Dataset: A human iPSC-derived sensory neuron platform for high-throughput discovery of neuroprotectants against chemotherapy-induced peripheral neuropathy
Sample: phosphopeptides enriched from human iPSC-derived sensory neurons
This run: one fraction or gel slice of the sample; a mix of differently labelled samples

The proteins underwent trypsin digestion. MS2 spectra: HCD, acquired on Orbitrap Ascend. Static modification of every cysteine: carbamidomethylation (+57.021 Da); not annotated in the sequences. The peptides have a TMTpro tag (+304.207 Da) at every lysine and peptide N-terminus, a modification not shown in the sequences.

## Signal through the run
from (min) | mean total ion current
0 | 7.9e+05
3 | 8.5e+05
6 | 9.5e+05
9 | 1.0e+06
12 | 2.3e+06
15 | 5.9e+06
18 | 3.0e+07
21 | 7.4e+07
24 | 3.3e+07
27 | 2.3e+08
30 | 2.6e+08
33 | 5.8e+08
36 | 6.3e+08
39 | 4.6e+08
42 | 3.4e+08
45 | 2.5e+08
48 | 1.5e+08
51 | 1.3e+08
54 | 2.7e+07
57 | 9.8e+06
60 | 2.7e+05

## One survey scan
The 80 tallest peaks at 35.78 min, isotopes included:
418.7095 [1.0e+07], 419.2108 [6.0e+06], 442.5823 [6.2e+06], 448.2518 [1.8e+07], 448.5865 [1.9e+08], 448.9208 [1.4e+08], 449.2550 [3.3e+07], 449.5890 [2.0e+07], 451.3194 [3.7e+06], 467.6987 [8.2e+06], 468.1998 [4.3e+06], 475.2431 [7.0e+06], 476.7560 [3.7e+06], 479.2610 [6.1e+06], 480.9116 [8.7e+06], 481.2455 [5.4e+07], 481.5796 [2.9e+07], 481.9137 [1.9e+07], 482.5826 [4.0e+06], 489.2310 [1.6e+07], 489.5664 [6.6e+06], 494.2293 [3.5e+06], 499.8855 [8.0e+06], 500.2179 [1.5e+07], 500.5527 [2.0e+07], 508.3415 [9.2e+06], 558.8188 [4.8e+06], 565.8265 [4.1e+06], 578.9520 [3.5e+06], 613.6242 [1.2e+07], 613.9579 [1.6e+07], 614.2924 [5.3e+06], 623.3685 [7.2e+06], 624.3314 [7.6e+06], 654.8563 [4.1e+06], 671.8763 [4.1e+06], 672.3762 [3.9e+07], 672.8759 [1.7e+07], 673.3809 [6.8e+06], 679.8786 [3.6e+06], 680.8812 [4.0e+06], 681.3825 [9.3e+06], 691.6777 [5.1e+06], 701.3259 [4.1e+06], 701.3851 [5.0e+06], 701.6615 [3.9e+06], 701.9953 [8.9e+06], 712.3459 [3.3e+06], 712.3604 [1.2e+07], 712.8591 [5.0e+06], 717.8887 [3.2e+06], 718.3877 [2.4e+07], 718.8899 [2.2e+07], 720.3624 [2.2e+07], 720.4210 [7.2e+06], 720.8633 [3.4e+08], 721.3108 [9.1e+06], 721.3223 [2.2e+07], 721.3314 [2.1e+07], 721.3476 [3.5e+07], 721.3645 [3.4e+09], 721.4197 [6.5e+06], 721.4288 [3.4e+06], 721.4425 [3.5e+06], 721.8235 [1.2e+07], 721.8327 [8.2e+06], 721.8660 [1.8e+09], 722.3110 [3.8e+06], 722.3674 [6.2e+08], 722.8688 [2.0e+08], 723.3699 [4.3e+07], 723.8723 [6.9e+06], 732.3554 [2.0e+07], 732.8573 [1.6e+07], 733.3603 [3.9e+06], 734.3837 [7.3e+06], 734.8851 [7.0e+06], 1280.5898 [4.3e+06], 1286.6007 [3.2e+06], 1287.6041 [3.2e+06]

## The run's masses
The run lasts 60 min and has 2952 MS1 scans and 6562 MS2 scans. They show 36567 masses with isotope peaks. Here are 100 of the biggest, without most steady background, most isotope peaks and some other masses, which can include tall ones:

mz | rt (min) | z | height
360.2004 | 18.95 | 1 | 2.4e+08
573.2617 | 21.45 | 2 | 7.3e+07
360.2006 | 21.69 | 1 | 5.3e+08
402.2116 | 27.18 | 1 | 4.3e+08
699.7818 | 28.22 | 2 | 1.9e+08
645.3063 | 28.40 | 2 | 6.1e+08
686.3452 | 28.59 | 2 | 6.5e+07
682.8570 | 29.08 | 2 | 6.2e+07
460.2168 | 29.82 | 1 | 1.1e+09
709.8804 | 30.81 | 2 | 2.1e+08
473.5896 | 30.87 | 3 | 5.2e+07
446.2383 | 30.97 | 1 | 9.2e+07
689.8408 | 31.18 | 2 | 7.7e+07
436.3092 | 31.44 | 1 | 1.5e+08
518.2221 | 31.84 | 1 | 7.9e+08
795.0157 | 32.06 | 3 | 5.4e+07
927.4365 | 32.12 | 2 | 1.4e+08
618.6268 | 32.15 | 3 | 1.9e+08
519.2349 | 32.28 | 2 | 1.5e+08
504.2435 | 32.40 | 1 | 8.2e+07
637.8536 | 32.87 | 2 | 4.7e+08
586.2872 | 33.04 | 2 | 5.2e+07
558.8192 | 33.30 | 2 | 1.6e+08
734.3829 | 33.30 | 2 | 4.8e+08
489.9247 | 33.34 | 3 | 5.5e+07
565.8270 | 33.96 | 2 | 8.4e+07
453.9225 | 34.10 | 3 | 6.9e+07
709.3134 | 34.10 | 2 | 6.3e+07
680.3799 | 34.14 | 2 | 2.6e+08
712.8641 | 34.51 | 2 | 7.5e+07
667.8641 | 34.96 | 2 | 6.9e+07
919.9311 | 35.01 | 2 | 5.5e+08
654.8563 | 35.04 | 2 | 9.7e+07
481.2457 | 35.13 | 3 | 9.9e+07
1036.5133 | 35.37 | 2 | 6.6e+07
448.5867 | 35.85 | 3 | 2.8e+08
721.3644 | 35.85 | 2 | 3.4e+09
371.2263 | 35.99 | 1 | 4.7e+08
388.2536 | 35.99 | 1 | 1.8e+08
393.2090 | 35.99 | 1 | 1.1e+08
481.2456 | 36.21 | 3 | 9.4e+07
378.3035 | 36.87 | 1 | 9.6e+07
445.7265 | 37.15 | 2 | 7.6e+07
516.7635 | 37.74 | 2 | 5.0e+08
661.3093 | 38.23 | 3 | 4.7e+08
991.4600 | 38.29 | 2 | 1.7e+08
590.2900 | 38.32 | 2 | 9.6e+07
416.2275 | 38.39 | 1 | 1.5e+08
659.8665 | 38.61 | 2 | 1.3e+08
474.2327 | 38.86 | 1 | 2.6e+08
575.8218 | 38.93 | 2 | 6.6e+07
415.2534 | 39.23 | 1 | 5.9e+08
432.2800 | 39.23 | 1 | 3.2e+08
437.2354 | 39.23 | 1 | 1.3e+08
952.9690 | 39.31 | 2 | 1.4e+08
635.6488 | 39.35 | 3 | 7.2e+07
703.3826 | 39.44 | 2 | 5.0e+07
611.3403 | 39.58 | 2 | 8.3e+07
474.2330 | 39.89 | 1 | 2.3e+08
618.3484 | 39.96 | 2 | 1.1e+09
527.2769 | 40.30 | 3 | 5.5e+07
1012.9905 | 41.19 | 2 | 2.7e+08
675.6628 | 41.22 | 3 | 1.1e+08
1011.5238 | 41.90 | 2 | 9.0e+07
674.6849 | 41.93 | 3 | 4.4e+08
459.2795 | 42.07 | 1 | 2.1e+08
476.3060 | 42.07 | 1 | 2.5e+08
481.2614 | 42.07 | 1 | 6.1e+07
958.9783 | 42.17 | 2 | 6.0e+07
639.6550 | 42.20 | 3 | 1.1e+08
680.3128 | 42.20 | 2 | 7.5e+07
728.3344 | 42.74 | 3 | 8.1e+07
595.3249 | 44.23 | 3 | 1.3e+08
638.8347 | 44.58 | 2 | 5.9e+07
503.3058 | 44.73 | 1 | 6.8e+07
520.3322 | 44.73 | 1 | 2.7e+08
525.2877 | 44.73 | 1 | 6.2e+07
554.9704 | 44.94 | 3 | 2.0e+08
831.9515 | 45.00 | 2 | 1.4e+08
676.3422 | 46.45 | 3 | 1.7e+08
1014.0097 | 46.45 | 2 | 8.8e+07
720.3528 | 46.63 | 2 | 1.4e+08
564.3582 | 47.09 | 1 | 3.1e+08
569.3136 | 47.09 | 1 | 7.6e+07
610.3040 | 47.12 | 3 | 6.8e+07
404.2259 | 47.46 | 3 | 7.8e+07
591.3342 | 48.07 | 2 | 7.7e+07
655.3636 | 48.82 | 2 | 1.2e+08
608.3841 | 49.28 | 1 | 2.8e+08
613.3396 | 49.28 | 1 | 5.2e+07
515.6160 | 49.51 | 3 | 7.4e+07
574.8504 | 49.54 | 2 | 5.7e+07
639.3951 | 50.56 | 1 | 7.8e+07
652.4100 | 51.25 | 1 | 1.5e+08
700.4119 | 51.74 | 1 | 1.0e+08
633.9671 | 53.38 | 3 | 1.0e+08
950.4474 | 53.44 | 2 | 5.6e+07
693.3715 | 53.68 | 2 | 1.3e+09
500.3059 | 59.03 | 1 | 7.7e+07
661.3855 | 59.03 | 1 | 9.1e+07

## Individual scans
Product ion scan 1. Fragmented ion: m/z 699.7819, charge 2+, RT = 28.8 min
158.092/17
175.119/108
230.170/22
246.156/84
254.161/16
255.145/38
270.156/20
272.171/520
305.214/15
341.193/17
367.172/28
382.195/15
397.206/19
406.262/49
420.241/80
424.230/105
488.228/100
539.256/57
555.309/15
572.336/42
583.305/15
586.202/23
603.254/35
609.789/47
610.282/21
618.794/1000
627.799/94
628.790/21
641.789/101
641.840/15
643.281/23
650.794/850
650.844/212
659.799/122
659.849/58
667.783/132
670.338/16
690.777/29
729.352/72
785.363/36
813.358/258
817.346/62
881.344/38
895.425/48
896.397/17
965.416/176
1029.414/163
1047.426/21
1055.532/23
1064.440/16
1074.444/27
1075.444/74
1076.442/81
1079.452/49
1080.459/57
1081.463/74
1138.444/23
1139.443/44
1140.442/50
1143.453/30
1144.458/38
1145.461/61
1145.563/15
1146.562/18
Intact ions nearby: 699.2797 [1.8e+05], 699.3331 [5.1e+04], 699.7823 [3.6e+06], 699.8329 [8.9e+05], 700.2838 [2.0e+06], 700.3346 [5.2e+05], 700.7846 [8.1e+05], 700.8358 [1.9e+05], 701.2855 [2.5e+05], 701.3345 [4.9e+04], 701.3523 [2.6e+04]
Putative peptide: DYDDM[Oxidation]S[Phospho]PR
Estimated confidence: firm
Protein: Heterogeneous nuclear ribonucleoprotein K (HNRNPK, P61978)
What each peak is: y1-NH3 = 158.09; y1 = 175.12; y2-H2O = 254.16; y2-NH3 = 255.15; y2 = 272.17; cleaved tag = 305.21; y3-H3PO4 = 341.19; b1 = 420.24; y4-H3PO4 = 488.23; a2 = 555.31; b2 = 583.31; y4 = 586.20; y5-H3PO4 = 603.25; precursor-H3PO4^2 = 650.79; precursor-CH4SO^2 = 667.78; a3 = 670.34; precursor-H2O^2 = 690.78; a4 = 785.36; b4 = 813.36; y7-H3PO4 = 881.34; b5-CH4SO = 896.40; b6-H3PO4 = 1029.41

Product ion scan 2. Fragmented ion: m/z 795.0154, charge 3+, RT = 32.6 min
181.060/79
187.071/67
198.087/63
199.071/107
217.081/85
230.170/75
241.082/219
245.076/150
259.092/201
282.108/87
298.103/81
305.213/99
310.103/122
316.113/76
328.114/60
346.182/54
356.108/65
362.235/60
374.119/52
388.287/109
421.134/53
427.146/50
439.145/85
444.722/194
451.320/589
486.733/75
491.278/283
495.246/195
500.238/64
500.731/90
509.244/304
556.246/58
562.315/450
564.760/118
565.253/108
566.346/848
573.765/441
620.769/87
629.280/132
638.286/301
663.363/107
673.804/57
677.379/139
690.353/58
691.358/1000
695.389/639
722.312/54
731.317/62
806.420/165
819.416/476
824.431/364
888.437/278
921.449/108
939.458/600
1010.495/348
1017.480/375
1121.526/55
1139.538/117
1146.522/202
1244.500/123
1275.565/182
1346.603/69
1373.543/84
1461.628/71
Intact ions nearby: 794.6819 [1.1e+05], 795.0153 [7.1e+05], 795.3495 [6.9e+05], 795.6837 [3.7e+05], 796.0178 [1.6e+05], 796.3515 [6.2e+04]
Putative peptide: GEAEQS[Phospho]EEEADEEDK
Estimated confidence: firm
Protein: Microtubule-associated protein 1B (MAP1B, P46821)
What each peak is: internal AD = 187.07; internal DE-CO = 217.08; internal EE-H2O = 241.08; internal DE = 245.08; internal EE = 259.09; internal EAD-H2O = 298.10; cleaved tag = 305.21; internal EAD = 316.11; internal DEE-H2O = 356.11; b1 = 362.24; internal DEE = 374.12; y1 = 451.32; b2 = 491.28; b3 = 562.32; y2 = 566.35; a4 = 663.36; y3-H2O = 677.38; b4 = 691.36; y3 = 695.39; y4-H2O = 806.42; b5 = 819.42; y4 = 824.43; b6-H3PO4 = 888.44; y5-H2O = 921.45; y5 = 939.46; y6 = 1010.50; b7-H3PO4 = 1017.48; y7-H2O = 1121.53; y7 = 1139.54; b8-H3PO4 = 1146.52; b8 = 1244.50; b9-H3PO4 = 1275.57; b10-H3PO4 = 1346.60; b9 = 1373.54; b11-H3PO4 = 1461.63

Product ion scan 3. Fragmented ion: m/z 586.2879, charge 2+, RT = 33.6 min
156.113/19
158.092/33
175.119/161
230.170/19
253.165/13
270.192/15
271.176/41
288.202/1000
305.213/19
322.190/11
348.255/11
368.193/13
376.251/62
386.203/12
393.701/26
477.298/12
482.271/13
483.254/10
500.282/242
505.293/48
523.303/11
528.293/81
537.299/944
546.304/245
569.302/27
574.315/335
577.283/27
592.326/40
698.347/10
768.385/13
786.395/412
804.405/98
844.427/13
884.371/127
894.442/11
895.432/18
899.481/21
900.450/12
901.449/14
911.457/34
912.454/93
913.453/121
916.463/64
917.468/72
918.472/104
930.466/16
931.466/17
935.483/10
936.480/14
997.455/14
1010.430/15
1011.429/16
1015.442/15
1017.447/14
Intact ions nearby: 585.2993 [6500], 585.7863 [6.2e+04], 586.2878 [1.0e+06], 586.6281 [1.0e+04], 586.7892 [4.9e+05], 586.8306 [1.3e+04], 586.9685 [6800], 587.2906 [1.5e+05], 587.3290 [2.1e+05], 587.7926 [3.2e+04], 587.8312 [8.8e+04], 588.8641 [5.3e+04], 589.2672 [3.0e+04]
Putative peptide: AES[Phospho]PDLR
Estimated confidence: firm
Protein: Pre-mRNA 3'-end-processing factor FIP1 (FIP1L1, Q6UN15)
What each peak is: y1-NH3 = 158.09; y1 = 175.12; y2-H2O = 270.19; y2-NH3 = 271.18; y2 = 288.20; cleaved tag = 305.21; a1 = 348.26; b1 = 376.25; y3-NH3 = 386.20; a2 = 477.30; y4-H2O = 482.27; y4-NH3 = 483.25; y4 = 500.28; b2 = 505.29; precursor-H3PO4^2 = 537.30; y5-H3PO4 = 569.30; b3-H3PO4 = 574.32; precursor-H2O^2 = 577.28; y6-H3PO4 = 698.35; b5-H3PO4 = 786.40; b5 = 884.37; b6-H3PO4 = 899.48; b6 = 997.46

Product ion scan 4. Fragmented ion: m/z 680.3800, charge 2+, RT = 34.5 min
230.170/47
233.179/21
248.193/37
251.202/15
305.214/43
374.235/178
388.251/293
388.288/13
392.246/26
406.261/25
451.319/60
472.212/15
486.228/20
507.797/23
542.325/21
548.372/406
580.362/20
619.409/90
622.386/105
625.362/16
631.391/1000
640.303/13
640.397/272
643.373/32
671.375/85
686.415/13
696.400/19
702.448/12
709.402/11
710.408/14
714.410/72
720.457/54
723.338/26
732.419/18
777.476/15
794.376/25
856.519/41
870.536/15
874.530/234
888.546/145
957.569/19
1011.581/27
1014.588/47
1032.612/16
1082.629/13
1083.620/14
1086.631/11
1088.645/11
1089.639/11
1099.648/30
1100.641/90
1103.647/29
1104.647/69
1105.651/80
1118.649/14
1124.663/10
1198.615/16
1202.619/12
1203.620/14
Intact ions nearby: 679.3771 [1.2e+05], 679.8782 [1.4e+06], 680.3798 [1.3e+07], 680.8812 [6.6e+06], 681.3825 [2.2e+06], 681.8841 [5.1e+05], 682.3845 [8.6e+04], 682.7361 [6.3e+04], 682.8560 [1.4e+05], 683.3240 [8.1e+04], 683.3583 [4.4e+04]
Putative peptide: T[Phospho]PGTAPK
Estimated confidence: firm
Protein: Immunoglobulin-like domain-containing receptor 2 (ILDR2, Q71H61)
What each peak is: cleaved tag = 305.21; y1 = 451.32; b1 = 486.23; b3-H3PO4 = 542.33; y2 = 548.37; y3 = 619.41; precursor-H3PO4^2 = 631.39; b3 = 640.30; b4-H3PO4 = 643.37; precursor-H2O^2 = 671.38; y4-H2O = 702.45; b5-H3PO4 = 714.41; y4 = 720.46; b4-H2O = 723.34; y5 = 777.48; b5-H2O = 794.38; y6-H2O = 856.52; y6 = 874.53

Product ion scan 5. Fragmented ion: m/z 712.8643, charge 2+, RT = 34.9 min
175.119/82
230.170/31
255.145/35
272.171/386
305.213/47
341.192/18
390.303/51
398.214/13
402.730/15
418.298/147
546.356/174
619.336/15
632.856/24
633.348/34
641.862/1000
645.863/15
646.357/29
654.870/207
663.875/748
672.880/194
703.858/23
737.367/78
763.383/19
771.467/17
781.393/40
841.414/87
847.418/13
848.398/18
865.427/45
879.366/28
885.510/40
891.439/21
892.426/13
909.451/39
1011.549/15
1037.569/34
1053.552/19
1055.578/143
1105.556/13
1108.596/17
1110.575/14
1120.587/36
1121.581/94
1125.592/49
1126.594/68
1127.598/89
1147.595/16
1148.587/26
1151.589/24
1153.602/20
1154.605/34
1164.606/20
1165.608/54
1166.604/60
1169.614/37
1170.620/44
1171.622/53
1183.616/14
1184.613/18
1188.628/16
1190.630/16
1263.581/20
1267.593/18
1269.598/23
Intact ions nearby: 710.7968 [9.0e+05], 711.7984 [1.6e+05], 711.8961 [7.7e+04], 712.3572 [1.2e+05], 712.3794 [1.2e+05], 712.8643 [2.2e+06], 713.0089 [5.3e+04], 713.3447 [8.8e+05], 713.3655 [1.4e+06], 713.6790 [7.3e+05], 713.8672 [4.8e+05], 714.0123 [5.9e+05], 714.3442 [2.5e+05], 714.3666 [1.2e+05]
Putative peptide: IQPAGNTS[Phospho]PR
Estimated confidence: firm
Protein: Casein kinase I isoform epsilon (CSNK1E, P49674)
What each peak is: y1 = 175.12; y2-NH3 = 255.15; y2 = 272.17; cleaved tag = 305.21; y3-H3PO4 = 341.19; a1 = 390.30; b1 = 418.30; b2 = 546.36; precursor-H3PO4^2 = 663.88; precursor-H2O^2 = 703.86; b5 = 771.47; y8-H3PO4 = 781.39; y8 = 879.37; b6 = 885.51; y9-H3PO4 = 909.45; b8-H3PO4 = 1055.58

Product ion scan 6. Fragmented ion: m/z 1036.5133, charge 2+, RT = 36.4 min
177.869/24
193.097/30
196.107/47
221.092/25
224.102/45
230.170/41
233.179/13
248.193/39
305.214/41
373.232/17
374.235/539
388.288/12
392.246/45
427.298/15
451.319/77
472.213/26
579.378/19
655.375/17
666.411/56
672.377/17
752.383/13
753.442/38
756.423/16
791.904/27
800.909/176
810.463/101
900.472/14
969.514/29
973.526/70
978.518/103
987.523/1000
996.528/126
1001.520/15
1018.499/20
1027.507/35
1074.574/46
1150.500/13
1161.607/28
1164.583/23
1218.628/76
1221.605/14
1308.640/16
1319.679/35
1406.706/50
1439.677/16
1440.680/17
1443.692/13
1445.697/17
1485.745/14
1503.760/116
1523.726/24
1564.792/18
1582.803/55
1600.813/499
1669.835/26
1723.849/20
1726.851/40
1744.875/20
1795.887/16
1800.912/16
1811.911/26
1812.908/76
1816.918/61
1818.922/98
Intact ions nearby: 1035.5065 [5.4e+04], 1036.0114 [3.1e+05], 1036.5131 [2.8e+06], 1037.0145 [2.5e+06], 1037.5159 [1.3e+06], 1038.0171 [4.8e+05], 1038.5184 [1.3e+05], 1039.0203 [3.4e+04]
Putative peptide: S[Phospho]PPSTGSTYGSSQK
Estimated confidence: firm
Protein: Thyroid hormone receptor-associated protein 3 (THRAP3, Q9Y2W1)
What each peak is: internal YG-CO = 193.10; internal YG = 221.09; cleaved tag = 305.21; y1 = 451.32; b1 = 472.21; y2 = 579.38; b4-H3PO4 = 655.38; y3 = 666.41; y12^2 = 752.38; y4 = 753.44; b5-H3PO4 = 756.42; y13-H2O^2 = 791.90; y13^2 = 800.91; y5 = 810.46; b7-H3PO4 = 900.47; y6 = 973.53; precursor-H3PO4^2 = 987.52; b8-H3PO4 = 1001.52; precursor-H2O^2 = 1027.51; y7 = 1074.57; y8 = 1161.61; b9-H3PO4 = 1164.58; y9 = 1218.63; b10-H3PO4 = 1221.61; b11-H3PO4 = 1308.64; y10 = 1319.68; y11 = 1406.71; y12-H2O = 1485.75; y12 = 1503.76; b13-H3PO4 = 1523.73; y13-H2O = 1582.80; y13 = 1600.81

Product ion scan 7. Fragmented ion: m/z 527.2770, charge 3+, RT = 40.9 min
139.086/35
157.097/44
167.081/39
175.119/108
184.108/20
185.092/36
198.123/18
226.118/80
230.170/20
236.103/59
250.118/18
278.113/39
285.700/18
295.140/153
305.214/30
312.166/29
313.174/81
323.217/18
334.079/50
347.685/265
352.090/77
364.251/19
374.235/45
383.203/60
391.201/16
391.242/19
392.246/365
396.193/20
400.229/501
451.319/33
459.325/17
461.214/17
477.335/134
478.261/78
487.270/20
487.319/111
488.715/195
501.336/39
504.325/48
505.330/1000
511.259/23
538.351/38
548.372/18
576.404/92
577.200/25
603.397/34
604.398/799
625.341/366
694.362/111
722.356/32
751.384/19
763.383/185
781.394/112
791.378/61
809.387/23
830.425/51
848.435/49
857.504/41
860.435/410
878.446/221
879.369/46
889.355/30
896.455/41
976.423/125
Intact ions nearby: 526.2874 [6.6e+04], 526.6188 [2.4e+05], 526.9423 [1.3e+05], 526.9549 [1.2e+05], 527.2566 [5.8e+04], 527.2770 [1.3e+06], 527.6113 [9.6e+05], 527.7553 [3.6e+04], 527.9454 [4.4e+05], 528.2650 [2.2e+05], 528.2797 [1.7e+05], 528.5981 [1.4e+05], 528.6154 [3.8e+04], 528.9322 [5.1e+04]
Putative peptide: SIVPSS[Phospho]PQPQR
Estimated confidence: firm
Protein: Stromal interaction molecule 2 (STIM2, Q9P246)
What each peak is: internal PS-CO = 157.10; internal PS-H2O = 167.08; y1 = 175.12; internal PS = 185.09; internal PQ-CO = 198.12; internal PQ = 226.12; cleaved tag = 305.21; y5^2 = 313.17; internal PSS[Phospho]-H2O = 334.08; y6-H3PO4^2 = 347.69; internal PSS[Phospho] = 352.09; a1 = 364.25; y3-NH3 = 383.20; y7-H3PO4^2 = 391.20; b1 = 392.25; y3 = 400.23; a2 = 477.34; b2-H2O = 487.32; y8^2 = 488.72; b2 = 505.33; y4-NH3 = 511.26; a3 = 576.40; internal PSS[Phospho]PQ = 577.20; b3 = 604.40; y5 = 625.34; y6-H3PO4 = 694.36; y7-H3PO4 = 781.39; b6-H3PO4 = 857.50; y8-H3PO4 = 878.45; y7 = 879.37; y8 = 976.42

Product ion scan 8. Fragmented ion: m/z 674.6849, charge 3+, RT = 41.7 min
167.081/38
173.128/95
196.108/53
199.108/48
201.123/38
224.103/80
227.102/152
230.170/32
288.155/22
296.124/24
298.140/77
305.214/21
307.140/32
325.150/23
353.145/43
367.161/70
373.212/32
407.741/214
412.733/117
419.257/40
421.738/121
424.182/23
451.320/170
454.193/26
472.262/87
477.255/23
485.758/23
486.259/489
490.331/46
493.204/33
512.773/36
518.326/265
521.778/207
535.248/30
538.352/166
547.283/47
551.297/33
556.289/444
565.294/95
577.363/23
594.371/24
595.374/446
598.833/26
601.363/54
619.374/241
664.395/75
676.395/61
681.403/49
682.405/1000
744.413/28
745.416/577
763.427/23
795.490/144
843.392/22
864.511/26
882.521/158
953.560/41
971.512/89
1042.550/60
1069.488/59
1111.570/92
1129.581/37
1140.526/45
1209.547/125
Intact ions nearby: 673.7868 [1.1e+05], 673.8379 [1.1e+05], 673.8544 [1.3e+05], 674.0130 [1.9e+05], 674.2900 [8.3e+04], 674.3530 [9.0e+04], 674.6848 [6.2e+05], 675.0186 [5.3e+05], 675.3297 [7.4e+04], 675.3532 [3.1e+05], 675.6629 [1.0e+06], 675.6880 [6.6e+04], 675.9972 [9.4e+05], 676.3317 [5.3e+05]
Putative peptide: GGVTGS[Phospho]PEASISGSK
Estimated confidence: firm
Protein: Neuroblast differentiation-associated protein AHNAK (AHNAK, Q09666)
What each peak is: internal VT-CO = 173.13; internal PE-CO = 199.11; internal VT = 201.12; internal PE = 227.10; internal SIS = 288.16; internal PEA = 298.14; cleaved tag = 305.21; b2 = 419.26; y1 = 451.32; a3 = 490.33; b3 = 518.33; y2 = 538.35; y3-H2O = 577.36; y3 = 595.37; b4-H2O = 601.36; b4 = 619.37; y4-H2O = 664.40; b5 = 676.40; y4 = 682.41; b6-H3PO4 = 745.42; y5 = 795.49; b6 = 843.39; y6-H2O = 864.51; y6 = 882.52; y7 = 953.56; b8-H3PO4 = 971.51; b9-H3PO4 = 1042.55; b8 = 1069.49; b10-H3PO4 = 1129.58; b9 = 1140.53; b10-H2O = 1209.55

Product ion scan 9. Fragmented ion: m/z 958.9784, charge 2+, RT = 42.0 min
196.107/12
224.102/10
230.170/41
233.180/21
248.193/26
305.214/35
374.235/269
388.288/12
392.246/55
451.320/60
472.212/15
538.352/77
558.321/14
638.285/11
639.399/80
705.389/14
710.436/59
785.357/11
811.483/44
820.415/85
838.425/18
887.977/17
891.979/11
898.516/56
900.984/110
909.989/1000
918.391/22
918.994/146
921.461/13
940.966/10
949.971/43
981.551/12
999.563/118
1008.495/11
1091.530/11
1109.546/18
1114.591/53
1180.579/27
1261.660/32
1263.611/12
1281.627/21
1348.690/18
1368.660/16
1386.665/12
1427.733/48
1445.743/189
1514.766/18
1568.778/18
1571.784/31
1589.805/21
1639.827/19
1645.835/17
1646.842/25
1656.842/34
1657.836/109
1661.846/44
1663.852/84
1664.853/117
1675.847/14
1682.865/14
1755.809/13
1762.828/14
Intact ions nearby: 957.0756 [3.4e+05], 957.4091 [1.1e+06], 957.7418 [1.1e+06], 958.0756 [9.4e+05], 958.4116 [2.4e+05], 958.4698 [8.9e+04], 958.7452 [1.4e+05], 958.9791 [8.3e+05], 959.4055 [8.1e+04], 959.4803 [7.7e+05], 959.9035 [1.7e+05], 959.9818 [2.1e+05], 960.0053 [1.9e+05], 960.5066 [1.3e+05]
Putative peptide: S[Phospho]PSFDTSTATSK
Estimated confidence: firm
Protein: Protein dispatched homolog 2 (DISP2, A7MBM2)
What each peak is: cleaved tag = 305.21; y1 = 451.32; b1 = 472.21; y2 = 538.35; b3-H3PO4 = 558.32; b3-H2O = 638.29; y3 = 639.40; b4-H3PO4 = 705.39; y4 = 710.44; b4-H2O = 785.36; y5 = 811.48; b5-H3PO4 = 820.42; y6 = 898.52; precursor-H3PO4^2 = 909.99; b5 = 918.39; b6-H3PO4 = 921.46; precursor-H2O^2 = 949.97; y7-H2O = 981.55; y7 = 999.56; b7-H3PO4 = 1008.50; b8-H3PO4 = 1109.55; y8 = 1114.59; b9-H3PO4 = 1180.58; y9 = 1261.66; b10-H3PO4 = 1281.63; y10 = 1348.69; b11-H3PO4 = 1368.66; y11-H2O = 1427.73; y11 = 1445.74

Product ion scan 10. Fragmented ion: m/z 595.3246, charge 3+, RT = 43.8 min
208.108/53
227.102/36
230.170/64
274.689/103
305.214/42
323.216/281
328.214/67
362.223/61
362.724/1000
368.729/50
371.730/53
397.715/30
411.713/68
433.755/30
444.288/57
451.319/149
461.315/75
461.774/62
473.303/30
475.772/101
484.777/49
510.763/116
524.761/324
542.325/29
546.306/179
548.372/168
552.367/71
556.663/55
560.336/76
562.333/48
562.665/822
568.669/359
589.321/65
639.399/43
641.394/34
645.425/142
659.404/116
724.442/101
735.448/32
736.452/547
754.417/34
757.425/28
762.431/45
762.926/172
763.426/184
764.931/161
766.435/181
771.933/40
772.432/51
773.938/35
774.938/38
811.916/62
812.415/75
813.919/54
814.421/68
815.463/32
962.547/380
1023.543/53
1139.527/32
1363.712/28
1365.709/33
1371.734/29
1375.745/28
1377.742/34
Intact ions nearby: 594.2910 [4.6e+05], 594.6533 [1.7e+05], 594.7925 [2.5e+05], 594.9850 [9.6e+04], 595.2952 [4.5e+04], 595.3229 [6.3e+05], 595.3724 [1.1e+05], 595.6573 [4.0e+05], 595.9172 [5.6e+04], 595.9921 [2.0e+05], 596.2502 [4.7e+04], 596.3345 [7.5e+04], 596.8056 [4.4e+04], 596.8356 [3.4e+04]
Putative peptide: RPPS[Phospho]PEPSTK
Estimated confidence: firm
Protein: Spectrin beta chain, non-erythrocytic 1 (SPTBN1, Q01082)
What each peak is: internal PE = 227.10; cleaved tag = 305.21; b3^2 = 328.21; b4-H3PO4^2 = 362.72; y4^2 = 368.73; b4^2 = 411.71; y1 = 451.32; b1 = 461.32; b6-H3PO4^2 = 475.77; b6^2 = 524.76; y2 = 552.37; precursor-H3PO4^3 = 562.67; precursor-H2O^3 = 589.32; y3 = 639.40; b4-H3PO4 = 724.44; y4 = 736.45; y6 = 962.55

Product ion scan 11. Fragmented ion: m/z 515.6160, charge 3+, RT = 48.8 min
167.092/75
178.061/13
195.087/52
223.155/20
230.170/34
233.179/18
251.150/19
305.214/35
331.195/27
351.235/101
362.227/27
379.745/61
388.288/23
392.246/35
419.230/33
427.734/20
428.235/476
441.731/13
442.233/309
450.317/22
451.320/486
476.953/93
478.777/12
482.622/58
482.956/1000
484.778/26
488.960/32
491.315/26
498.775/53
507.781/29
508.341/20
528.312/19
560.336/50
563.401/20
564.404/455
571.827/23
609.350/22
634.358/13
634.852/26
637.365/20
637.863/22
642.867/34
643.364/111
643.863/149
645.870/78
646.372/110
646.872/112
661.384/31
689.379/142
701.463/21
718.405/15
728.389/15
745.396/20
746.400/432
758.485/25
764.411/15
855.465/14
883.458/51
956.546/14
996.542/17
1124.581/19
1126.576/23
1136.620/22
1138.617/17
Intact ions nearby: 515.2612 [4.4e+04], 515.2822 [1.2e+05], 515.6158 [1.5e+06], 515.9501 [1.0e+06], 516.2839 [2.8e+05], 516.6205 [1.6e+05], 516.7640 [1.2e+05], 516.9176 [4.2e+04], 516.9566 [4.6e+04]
Putative peptide: SVS[Phospho]EGHLK
Estimated confidence: firm
Protein: Glial fibrillary acidic protein (GFAP, P14136)
What each peak is: internal GH-CO = 167.09; internal GH = 195.09; internal HL-CO = 223.16; internal HL = 251.15; cleaved tag = 305.21; y3^2 = 351.24; y4^2 = 379.75; b1 = 392.25; b6-H3PO4^2 = 442.23; y1 = 451.32; y6-H3PO4^2 = 478.78; precursor-H3PO4^3 = 482.96; b2 = 491.32; b7-H3PO4^2 = 498.78; y7-H3PO4^2 = 528.31; b3-H3PO4 = 560.34; y2 = 564.40; b4-H3PO4 = 689.38; y3 = 701.46; b5-H3PO4 = 746.40; y4 = 758.49; b6-H3PO4 = 883.46; y6-H3PO4 = 956.55; b7-H3PO4 = 996.54

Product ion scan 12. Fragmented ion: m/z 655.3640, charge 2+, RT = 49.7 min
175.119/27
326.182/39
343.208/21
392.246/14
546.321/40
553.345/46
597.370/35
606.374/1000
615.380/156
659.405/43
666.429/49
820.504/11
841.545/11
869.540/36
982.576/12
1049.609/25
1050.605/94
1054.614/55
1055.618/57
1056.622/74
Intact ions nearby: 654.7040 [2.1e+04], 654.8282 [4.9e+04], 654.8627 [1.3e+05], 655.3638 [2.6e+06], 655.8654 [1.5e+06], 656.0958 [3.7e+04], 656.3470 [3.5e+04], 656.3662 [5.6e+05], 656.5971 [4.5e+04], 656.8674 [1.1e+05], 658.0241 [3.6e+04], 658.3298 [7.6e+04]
Putative peptide: SAT[Phospho]LPLPAR
Estimated confidence: good
Protein: Sorbin and SH3 domain-containing protein 1 (SORBS1, Q9BX66)
What each peak is: y1 = 175.12; y3-NH3 = 326.18; y3 = 343.21; b1 = 392.25; b3-H3PO4 = 546.32; y5 = 553.35; precursor-H3PO4^2 = 606.37; b4-H3PO4 = 659.41; y6 = 666.43; y8-H3PO4 = 820.50; b6-H3PO4 = 869.54

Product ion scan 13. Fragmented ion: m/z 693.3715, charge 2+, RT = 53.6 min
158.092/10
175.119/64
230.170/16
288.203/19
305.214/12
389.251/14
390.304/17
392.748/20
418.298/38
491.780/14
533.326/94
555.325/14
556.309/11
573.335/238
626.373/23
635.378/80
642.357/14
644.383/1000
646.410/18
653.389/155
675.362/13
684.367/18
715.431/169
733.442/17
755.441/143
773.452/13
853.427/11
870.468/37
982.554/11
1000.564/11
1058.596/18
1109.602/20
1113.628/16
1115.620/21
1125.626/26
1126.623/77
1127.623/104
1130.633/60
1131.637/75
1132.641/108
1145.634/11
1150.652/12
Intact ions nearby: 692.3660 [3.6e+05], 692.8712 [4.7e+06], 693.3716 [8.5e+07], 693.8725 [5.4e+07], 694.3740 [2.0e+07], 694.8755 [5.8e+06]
Putative peptide: IDIS[Phospho]PSTLR
Estimated confidence: firm
Protein: Bcl-2-associated transcription factor 1 (BCLAF1, Q9NYF8)
What each peak is: y1-NH3 = 158.09; y1 = 175.12; y2 = 288.20; cleaved tag = 305.21; y3 = 389.25; a1 = 390.30; b1 = 418.30; b2 = 533.33; y5-H2O = 555.33; y5-NH3 = 556.31; y5 = 573.34; y6-H3PO4 = 642.36; precursor-H3PO4^2 = 644.38; b3 = 646.41; precursor-H2O^2 = 684.37; b4-H3PO4 = 715.43; y7-H3PO4 = 755.44; y8-H3PO4 = 870.47; b7-H3PO4 = 1000.56

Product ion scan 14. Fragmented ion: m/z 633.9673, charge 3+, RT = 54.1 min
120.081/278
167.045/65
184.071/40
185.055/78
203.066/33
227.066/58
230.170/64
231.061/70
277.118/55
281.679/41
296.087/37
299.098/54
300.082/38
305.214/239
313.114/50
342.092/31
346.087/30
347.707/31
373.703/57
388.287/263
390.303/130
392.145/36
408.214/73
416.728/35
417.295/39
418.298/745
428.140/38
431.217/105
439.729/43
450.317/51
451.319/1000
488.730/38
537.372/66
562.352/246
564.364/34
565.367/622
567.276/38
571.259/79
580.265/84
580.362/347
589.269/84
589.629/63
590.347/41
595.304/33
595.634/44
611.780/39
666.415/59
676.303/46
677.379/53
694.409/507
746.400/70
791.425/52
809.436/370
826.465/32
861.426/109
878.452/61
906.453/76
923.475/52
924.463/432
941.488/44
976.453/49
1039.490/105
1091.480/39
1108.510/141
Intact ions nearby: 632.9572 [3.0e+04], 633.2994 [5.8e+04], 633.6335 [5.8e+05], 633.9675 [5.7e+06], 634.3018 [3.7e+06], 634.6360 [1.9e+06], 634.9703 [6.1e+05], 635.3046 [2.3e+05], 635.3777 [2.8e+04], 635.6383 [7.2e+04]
Putative peptide: LFEDDDS[Phospho]NEK
Estimated confidence: firm
Protein: 17S U2 SnRNP complex component HTATSF1 (HTATSF1, O43719)
What each peak is: imm. F = 120.08; internal DD-CO = 203.07; internal DD = 231.06; internal FE = 277.12; y2-H2O^2 = 281.68; cleaved tag = 305.21; internal DDD = 346.09; y3^2 = 347.71; a1 = 390.30; internal FED = 392.15; b1 = 418.30; y5-H3PO4^2 = 439.73; y1 = 451.32; a2 = 537.37; y2-H2O = 562.35; b2 = 565.37; y2 = 580.36; a3 = 666.42; y3-NH3 = 677.38; b3 = 694.41; b4-H2O = 791.43; b4 = 809.44; y5-H3PO4 = 878.45; b5-H2O = 906.45; b5 = 924.46; b6 = 1039.49; b7-H3PO4 = 1108.51

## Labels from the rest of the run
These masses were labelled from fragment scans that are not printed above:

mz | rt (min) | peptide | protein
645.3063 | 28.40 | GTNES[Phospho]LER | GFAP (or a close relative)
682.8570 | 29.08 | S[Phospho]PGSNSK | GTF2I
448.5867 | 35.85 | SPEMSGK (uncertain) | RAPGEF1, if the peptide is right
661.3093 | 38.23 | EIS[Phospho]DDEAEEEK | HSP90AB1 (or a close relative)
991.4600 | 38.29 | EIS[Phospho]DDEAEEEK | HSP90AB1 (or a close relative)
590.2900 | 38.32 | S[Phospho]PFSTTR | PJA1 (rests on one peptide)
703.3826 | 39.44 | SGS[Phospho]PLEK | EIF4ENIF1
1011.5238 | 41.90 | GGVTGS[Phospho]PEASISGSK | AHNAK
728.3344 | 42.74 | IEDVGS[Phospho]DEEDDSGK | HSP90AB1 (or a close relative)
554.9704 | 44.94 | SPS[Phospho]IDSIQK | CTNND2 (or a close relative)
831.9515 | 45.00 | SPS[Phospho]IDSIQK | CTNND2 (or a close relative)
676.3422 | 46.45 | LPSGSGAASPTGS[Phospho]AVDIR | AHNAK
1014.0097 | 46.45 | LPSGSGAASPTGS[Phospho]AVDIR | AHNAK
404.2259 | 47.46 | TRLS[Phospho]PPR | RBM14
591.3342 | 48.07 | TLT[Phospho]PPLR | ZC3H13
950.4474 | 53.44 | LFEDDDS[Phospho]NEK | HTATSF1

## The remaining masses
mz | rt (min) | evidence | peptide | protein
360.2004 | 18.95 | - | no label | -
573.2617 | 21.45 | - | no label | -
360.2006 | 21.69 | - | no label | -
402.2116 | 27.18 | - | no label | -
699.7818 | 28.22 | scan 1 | DYDDM[Oxidation]S[Phospho]PR | HNRNPK
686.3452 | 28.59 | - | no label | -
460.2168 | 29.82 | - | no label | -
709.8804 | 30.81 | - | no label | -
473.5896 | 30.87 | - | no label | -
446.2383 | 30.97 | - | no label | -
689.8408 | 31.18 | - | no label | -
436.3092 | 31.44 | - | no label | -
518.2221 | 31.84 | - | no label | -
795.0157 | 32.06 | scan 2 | GEAEQS[Phospho]EEEADEEDK | MAP1B
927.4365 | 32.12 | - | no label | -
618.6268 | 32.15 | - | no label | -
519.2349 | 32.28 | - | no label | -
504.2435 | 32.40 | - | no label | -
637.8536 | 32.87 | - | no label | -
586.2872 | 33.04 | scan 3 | AES[Phospho]PDLR | FIP1L1
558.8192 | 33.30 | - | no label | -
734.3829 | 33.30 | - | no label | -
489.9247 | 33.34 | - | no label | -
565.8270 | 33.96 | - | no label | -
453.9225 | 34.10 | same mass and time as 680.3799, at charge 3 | T[Phospho]PGTAPK | ILDR2
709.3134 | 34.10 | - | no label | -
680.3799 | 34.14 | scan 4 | T[Phospho]PGTAPK | ILDR2
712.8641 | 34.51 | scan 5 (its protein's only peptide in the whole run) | IQPAGNTS[Phospho]PR | CSNK1E (rests on one peptide)
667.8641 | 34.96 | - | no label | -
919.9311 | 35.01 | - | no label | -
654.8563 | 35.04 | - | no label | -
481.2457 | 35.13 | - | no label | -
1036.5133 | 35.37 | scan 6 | S[Phospho]PPSTGSTYGSSQK | THRAP3
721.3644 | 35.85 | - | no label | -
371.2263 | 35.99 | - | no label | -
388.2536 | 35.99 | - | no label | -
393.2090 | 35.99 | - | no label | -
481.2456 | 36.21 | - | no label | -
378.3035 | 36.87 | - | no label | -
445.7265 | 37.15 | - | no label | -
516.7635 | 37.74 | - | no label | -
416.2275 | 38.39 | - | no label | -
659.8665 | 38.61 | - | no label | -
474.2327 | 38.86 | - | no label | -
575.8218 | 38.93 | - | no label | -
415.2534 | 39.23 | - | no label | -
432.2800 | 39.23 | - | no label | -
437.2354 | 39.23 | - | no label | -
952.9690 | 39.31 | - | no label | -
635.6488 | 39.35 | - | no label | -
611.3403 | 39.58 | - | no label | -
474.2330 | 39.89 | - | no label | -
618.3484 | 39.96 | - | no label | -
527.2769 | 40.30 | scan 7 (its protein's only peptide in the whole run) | SIVPSS[Phospho]PQPQR | STIM2 (rests on one peptide)
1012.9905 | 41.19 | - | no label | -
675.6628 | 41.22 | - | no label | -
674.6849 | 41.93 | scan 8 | GGVTGS[Phospho]PEASISGSK | AHNAK
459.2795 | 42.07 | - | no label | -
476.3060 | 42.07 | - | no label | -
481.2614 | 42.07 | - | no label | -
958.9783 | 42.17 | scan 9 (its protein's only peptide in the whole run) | S[Phospho]PSFDTSTATSK | DISP2 (rests on one peptide)
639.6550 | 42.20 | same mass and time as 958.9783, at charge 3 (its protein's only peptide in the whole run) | S[Phospho]PSFDTSTATSK | DISP2 (rests on one peptide)
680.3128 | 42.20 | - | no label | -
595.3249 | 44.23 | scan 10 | RPPS[Phospho]PEPSTK | SPTBN1
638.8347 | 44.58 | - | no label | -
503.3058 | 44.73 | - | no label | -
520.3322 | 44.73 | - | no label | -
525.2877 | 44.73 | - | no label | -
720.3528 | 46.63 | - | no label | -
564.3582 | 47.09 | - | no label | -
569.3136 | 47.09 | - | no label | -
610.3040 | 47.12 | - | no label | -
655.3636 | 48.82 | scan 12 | SAT[Phospho]LPLPAR | SORBS1
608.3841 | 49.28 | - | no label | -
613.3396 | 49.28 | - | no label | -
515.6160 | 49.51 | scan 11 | SVS[Phospho]EGHLK | GFAP
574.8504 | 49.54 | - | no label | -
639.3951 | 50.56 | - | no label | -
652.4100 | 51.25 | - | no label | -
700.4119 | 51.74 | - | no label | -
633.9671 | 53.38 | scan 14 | LFEDDDS[Phospho]NEK | HTATSF1
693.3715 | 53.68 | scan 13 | IDIS[Phospho]PSTLR | BCLAF1
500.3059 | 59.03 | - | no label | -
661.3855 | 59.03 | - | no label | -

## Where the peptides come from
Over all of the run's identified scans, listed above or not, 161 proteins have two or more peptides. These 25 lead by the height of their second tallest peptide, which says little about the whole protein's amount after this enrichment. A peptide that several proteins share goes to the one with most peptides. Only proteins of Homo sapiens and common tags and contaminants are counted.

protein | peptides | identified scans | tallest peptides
Neuroblast differentiation-associated protein AHNAK (AHNAK, Q09666) | 4 | 45 | 4.4e+08 1.7e+08 5.0e+07
Heat shock protein HSP 90-beta (HSP90AB1, P08238) (or a close relative) | 3 | 28 | 4.7e+08 8.1e+07 1.6e+06
Glial fibrillary acidic protein (GFAP, P14136) | 9 | 34 | 6.1e+08 7.4e+07 2.5e+06
Spectrin beta chain, non-erythrocytic 1 (SPTBN1, Q01082) | 4 | 12 | 1.3e+08 3.2e+07 2.5e+07
Eukaryotic translation initiation factor 4E transporter (EIF4ENIF1, Q9NRA8) | 2 | 10 | 5.0e+07 2.5e+07
Microtubule-associated protein 1B (MAP1B, P46821) | 11 | 28 | 5.4e+07 2.4e+07 7.4e+06
Bcl-2-associated transcription factor 1 (BCLAF1, Q9NYF8) | 4 | 19 | 1.3e+09 2.2e+07 4.6e+06
E3 ubiquitin-protein ligase RBBP6 (RBBP6, Q7Z6E9) | 3 | 10 | 1.6e+07 1.5e+07 4.2e+06
Thyroid hormone receptor-associated protein 3 (THRAP3, Q9Y2W1) | 9 | 46 | 6.6e+07 1.4e+07 7.5e+06
Heat shock protein HSP 90-alpha (HSP90AA1, P07900) | 2 | 19 | 8.0e+08 1.3e+07
Nuclear factor 1 C-type (NFIC, P08651) | 4 | 11 | 1.9e+07 1.3e+07 1.8e+06
Heterogeneous nuclear ribonucleoprotein K (HNRNPK, P61978) | 2 | 19 | 1.9e+08 1.2e+07
Striated muscle preferentially expressed protein kinase (SPEG, Q15772) | 5 | 10 | 1.3e+07 1.0e+07 4.3e+05
RNA-binding protein 25 (RBM25, P49756) | 2 | 4 | 1.2e+07 9.9e+06
Serine/arginine repetitive matrix protein 2 (SRRM2, Q9UQ35) | 26 | 61 | 2.2e+07 9.3e+06 3.2e+06
Zinc finger CCCH domain-containing protein 13 (ZC3H13, Q5T200) | 9 | 24 | 7.7e+07 8.8e+06 2.2e+06
Matrin-3 (MATR3, P43243) | 8 | 67 | 3.9e+07 7.8e+06 1.7e+06
Hepatic and glial cell adhesion molecule (HEPACAM, Q14CZ8) | 3 | 17 | 8.5e+06 7.5e+06 7.0e+06
Mitogen-activated protein kinase kinase kinase kinase 4 (MAP4K4, O95819) | 3 | 7 | 2.9e+07 6.8e+06 1.0e+06
Heterogeneous nuclear ribonucleoprotein U-like protein 2 (HNRNPUL2, Q1KMD3) | 3 | 5 | 7.0e+06 5.8e+06 4.0e+06
RNA polymerase-associated protein LEO1 (LEO1, Q8WVC0) | 3 | 4 | 8.1e+06 5.0e+06 4.2e+06
Microtubule-associated protein 1A (MAP1A, P78559) | 4 | 6 | 8.7e+06 4.1e+06 1.1e+06
B-cell CLL/lymphoma 9 protein (BCL9, O00512) | 2 | 5 | 5.9e+06 3.7e+06
Myristoylated alanine-rich C-kinase substrate (MARCKS, P29966) | 6 | 26 | 4.4e+07 3.6e+06 3.1e+06
Vimentin (VIM, P08670) | 5 | 14 | 8.7e+07 3.5e+06 5.2e+05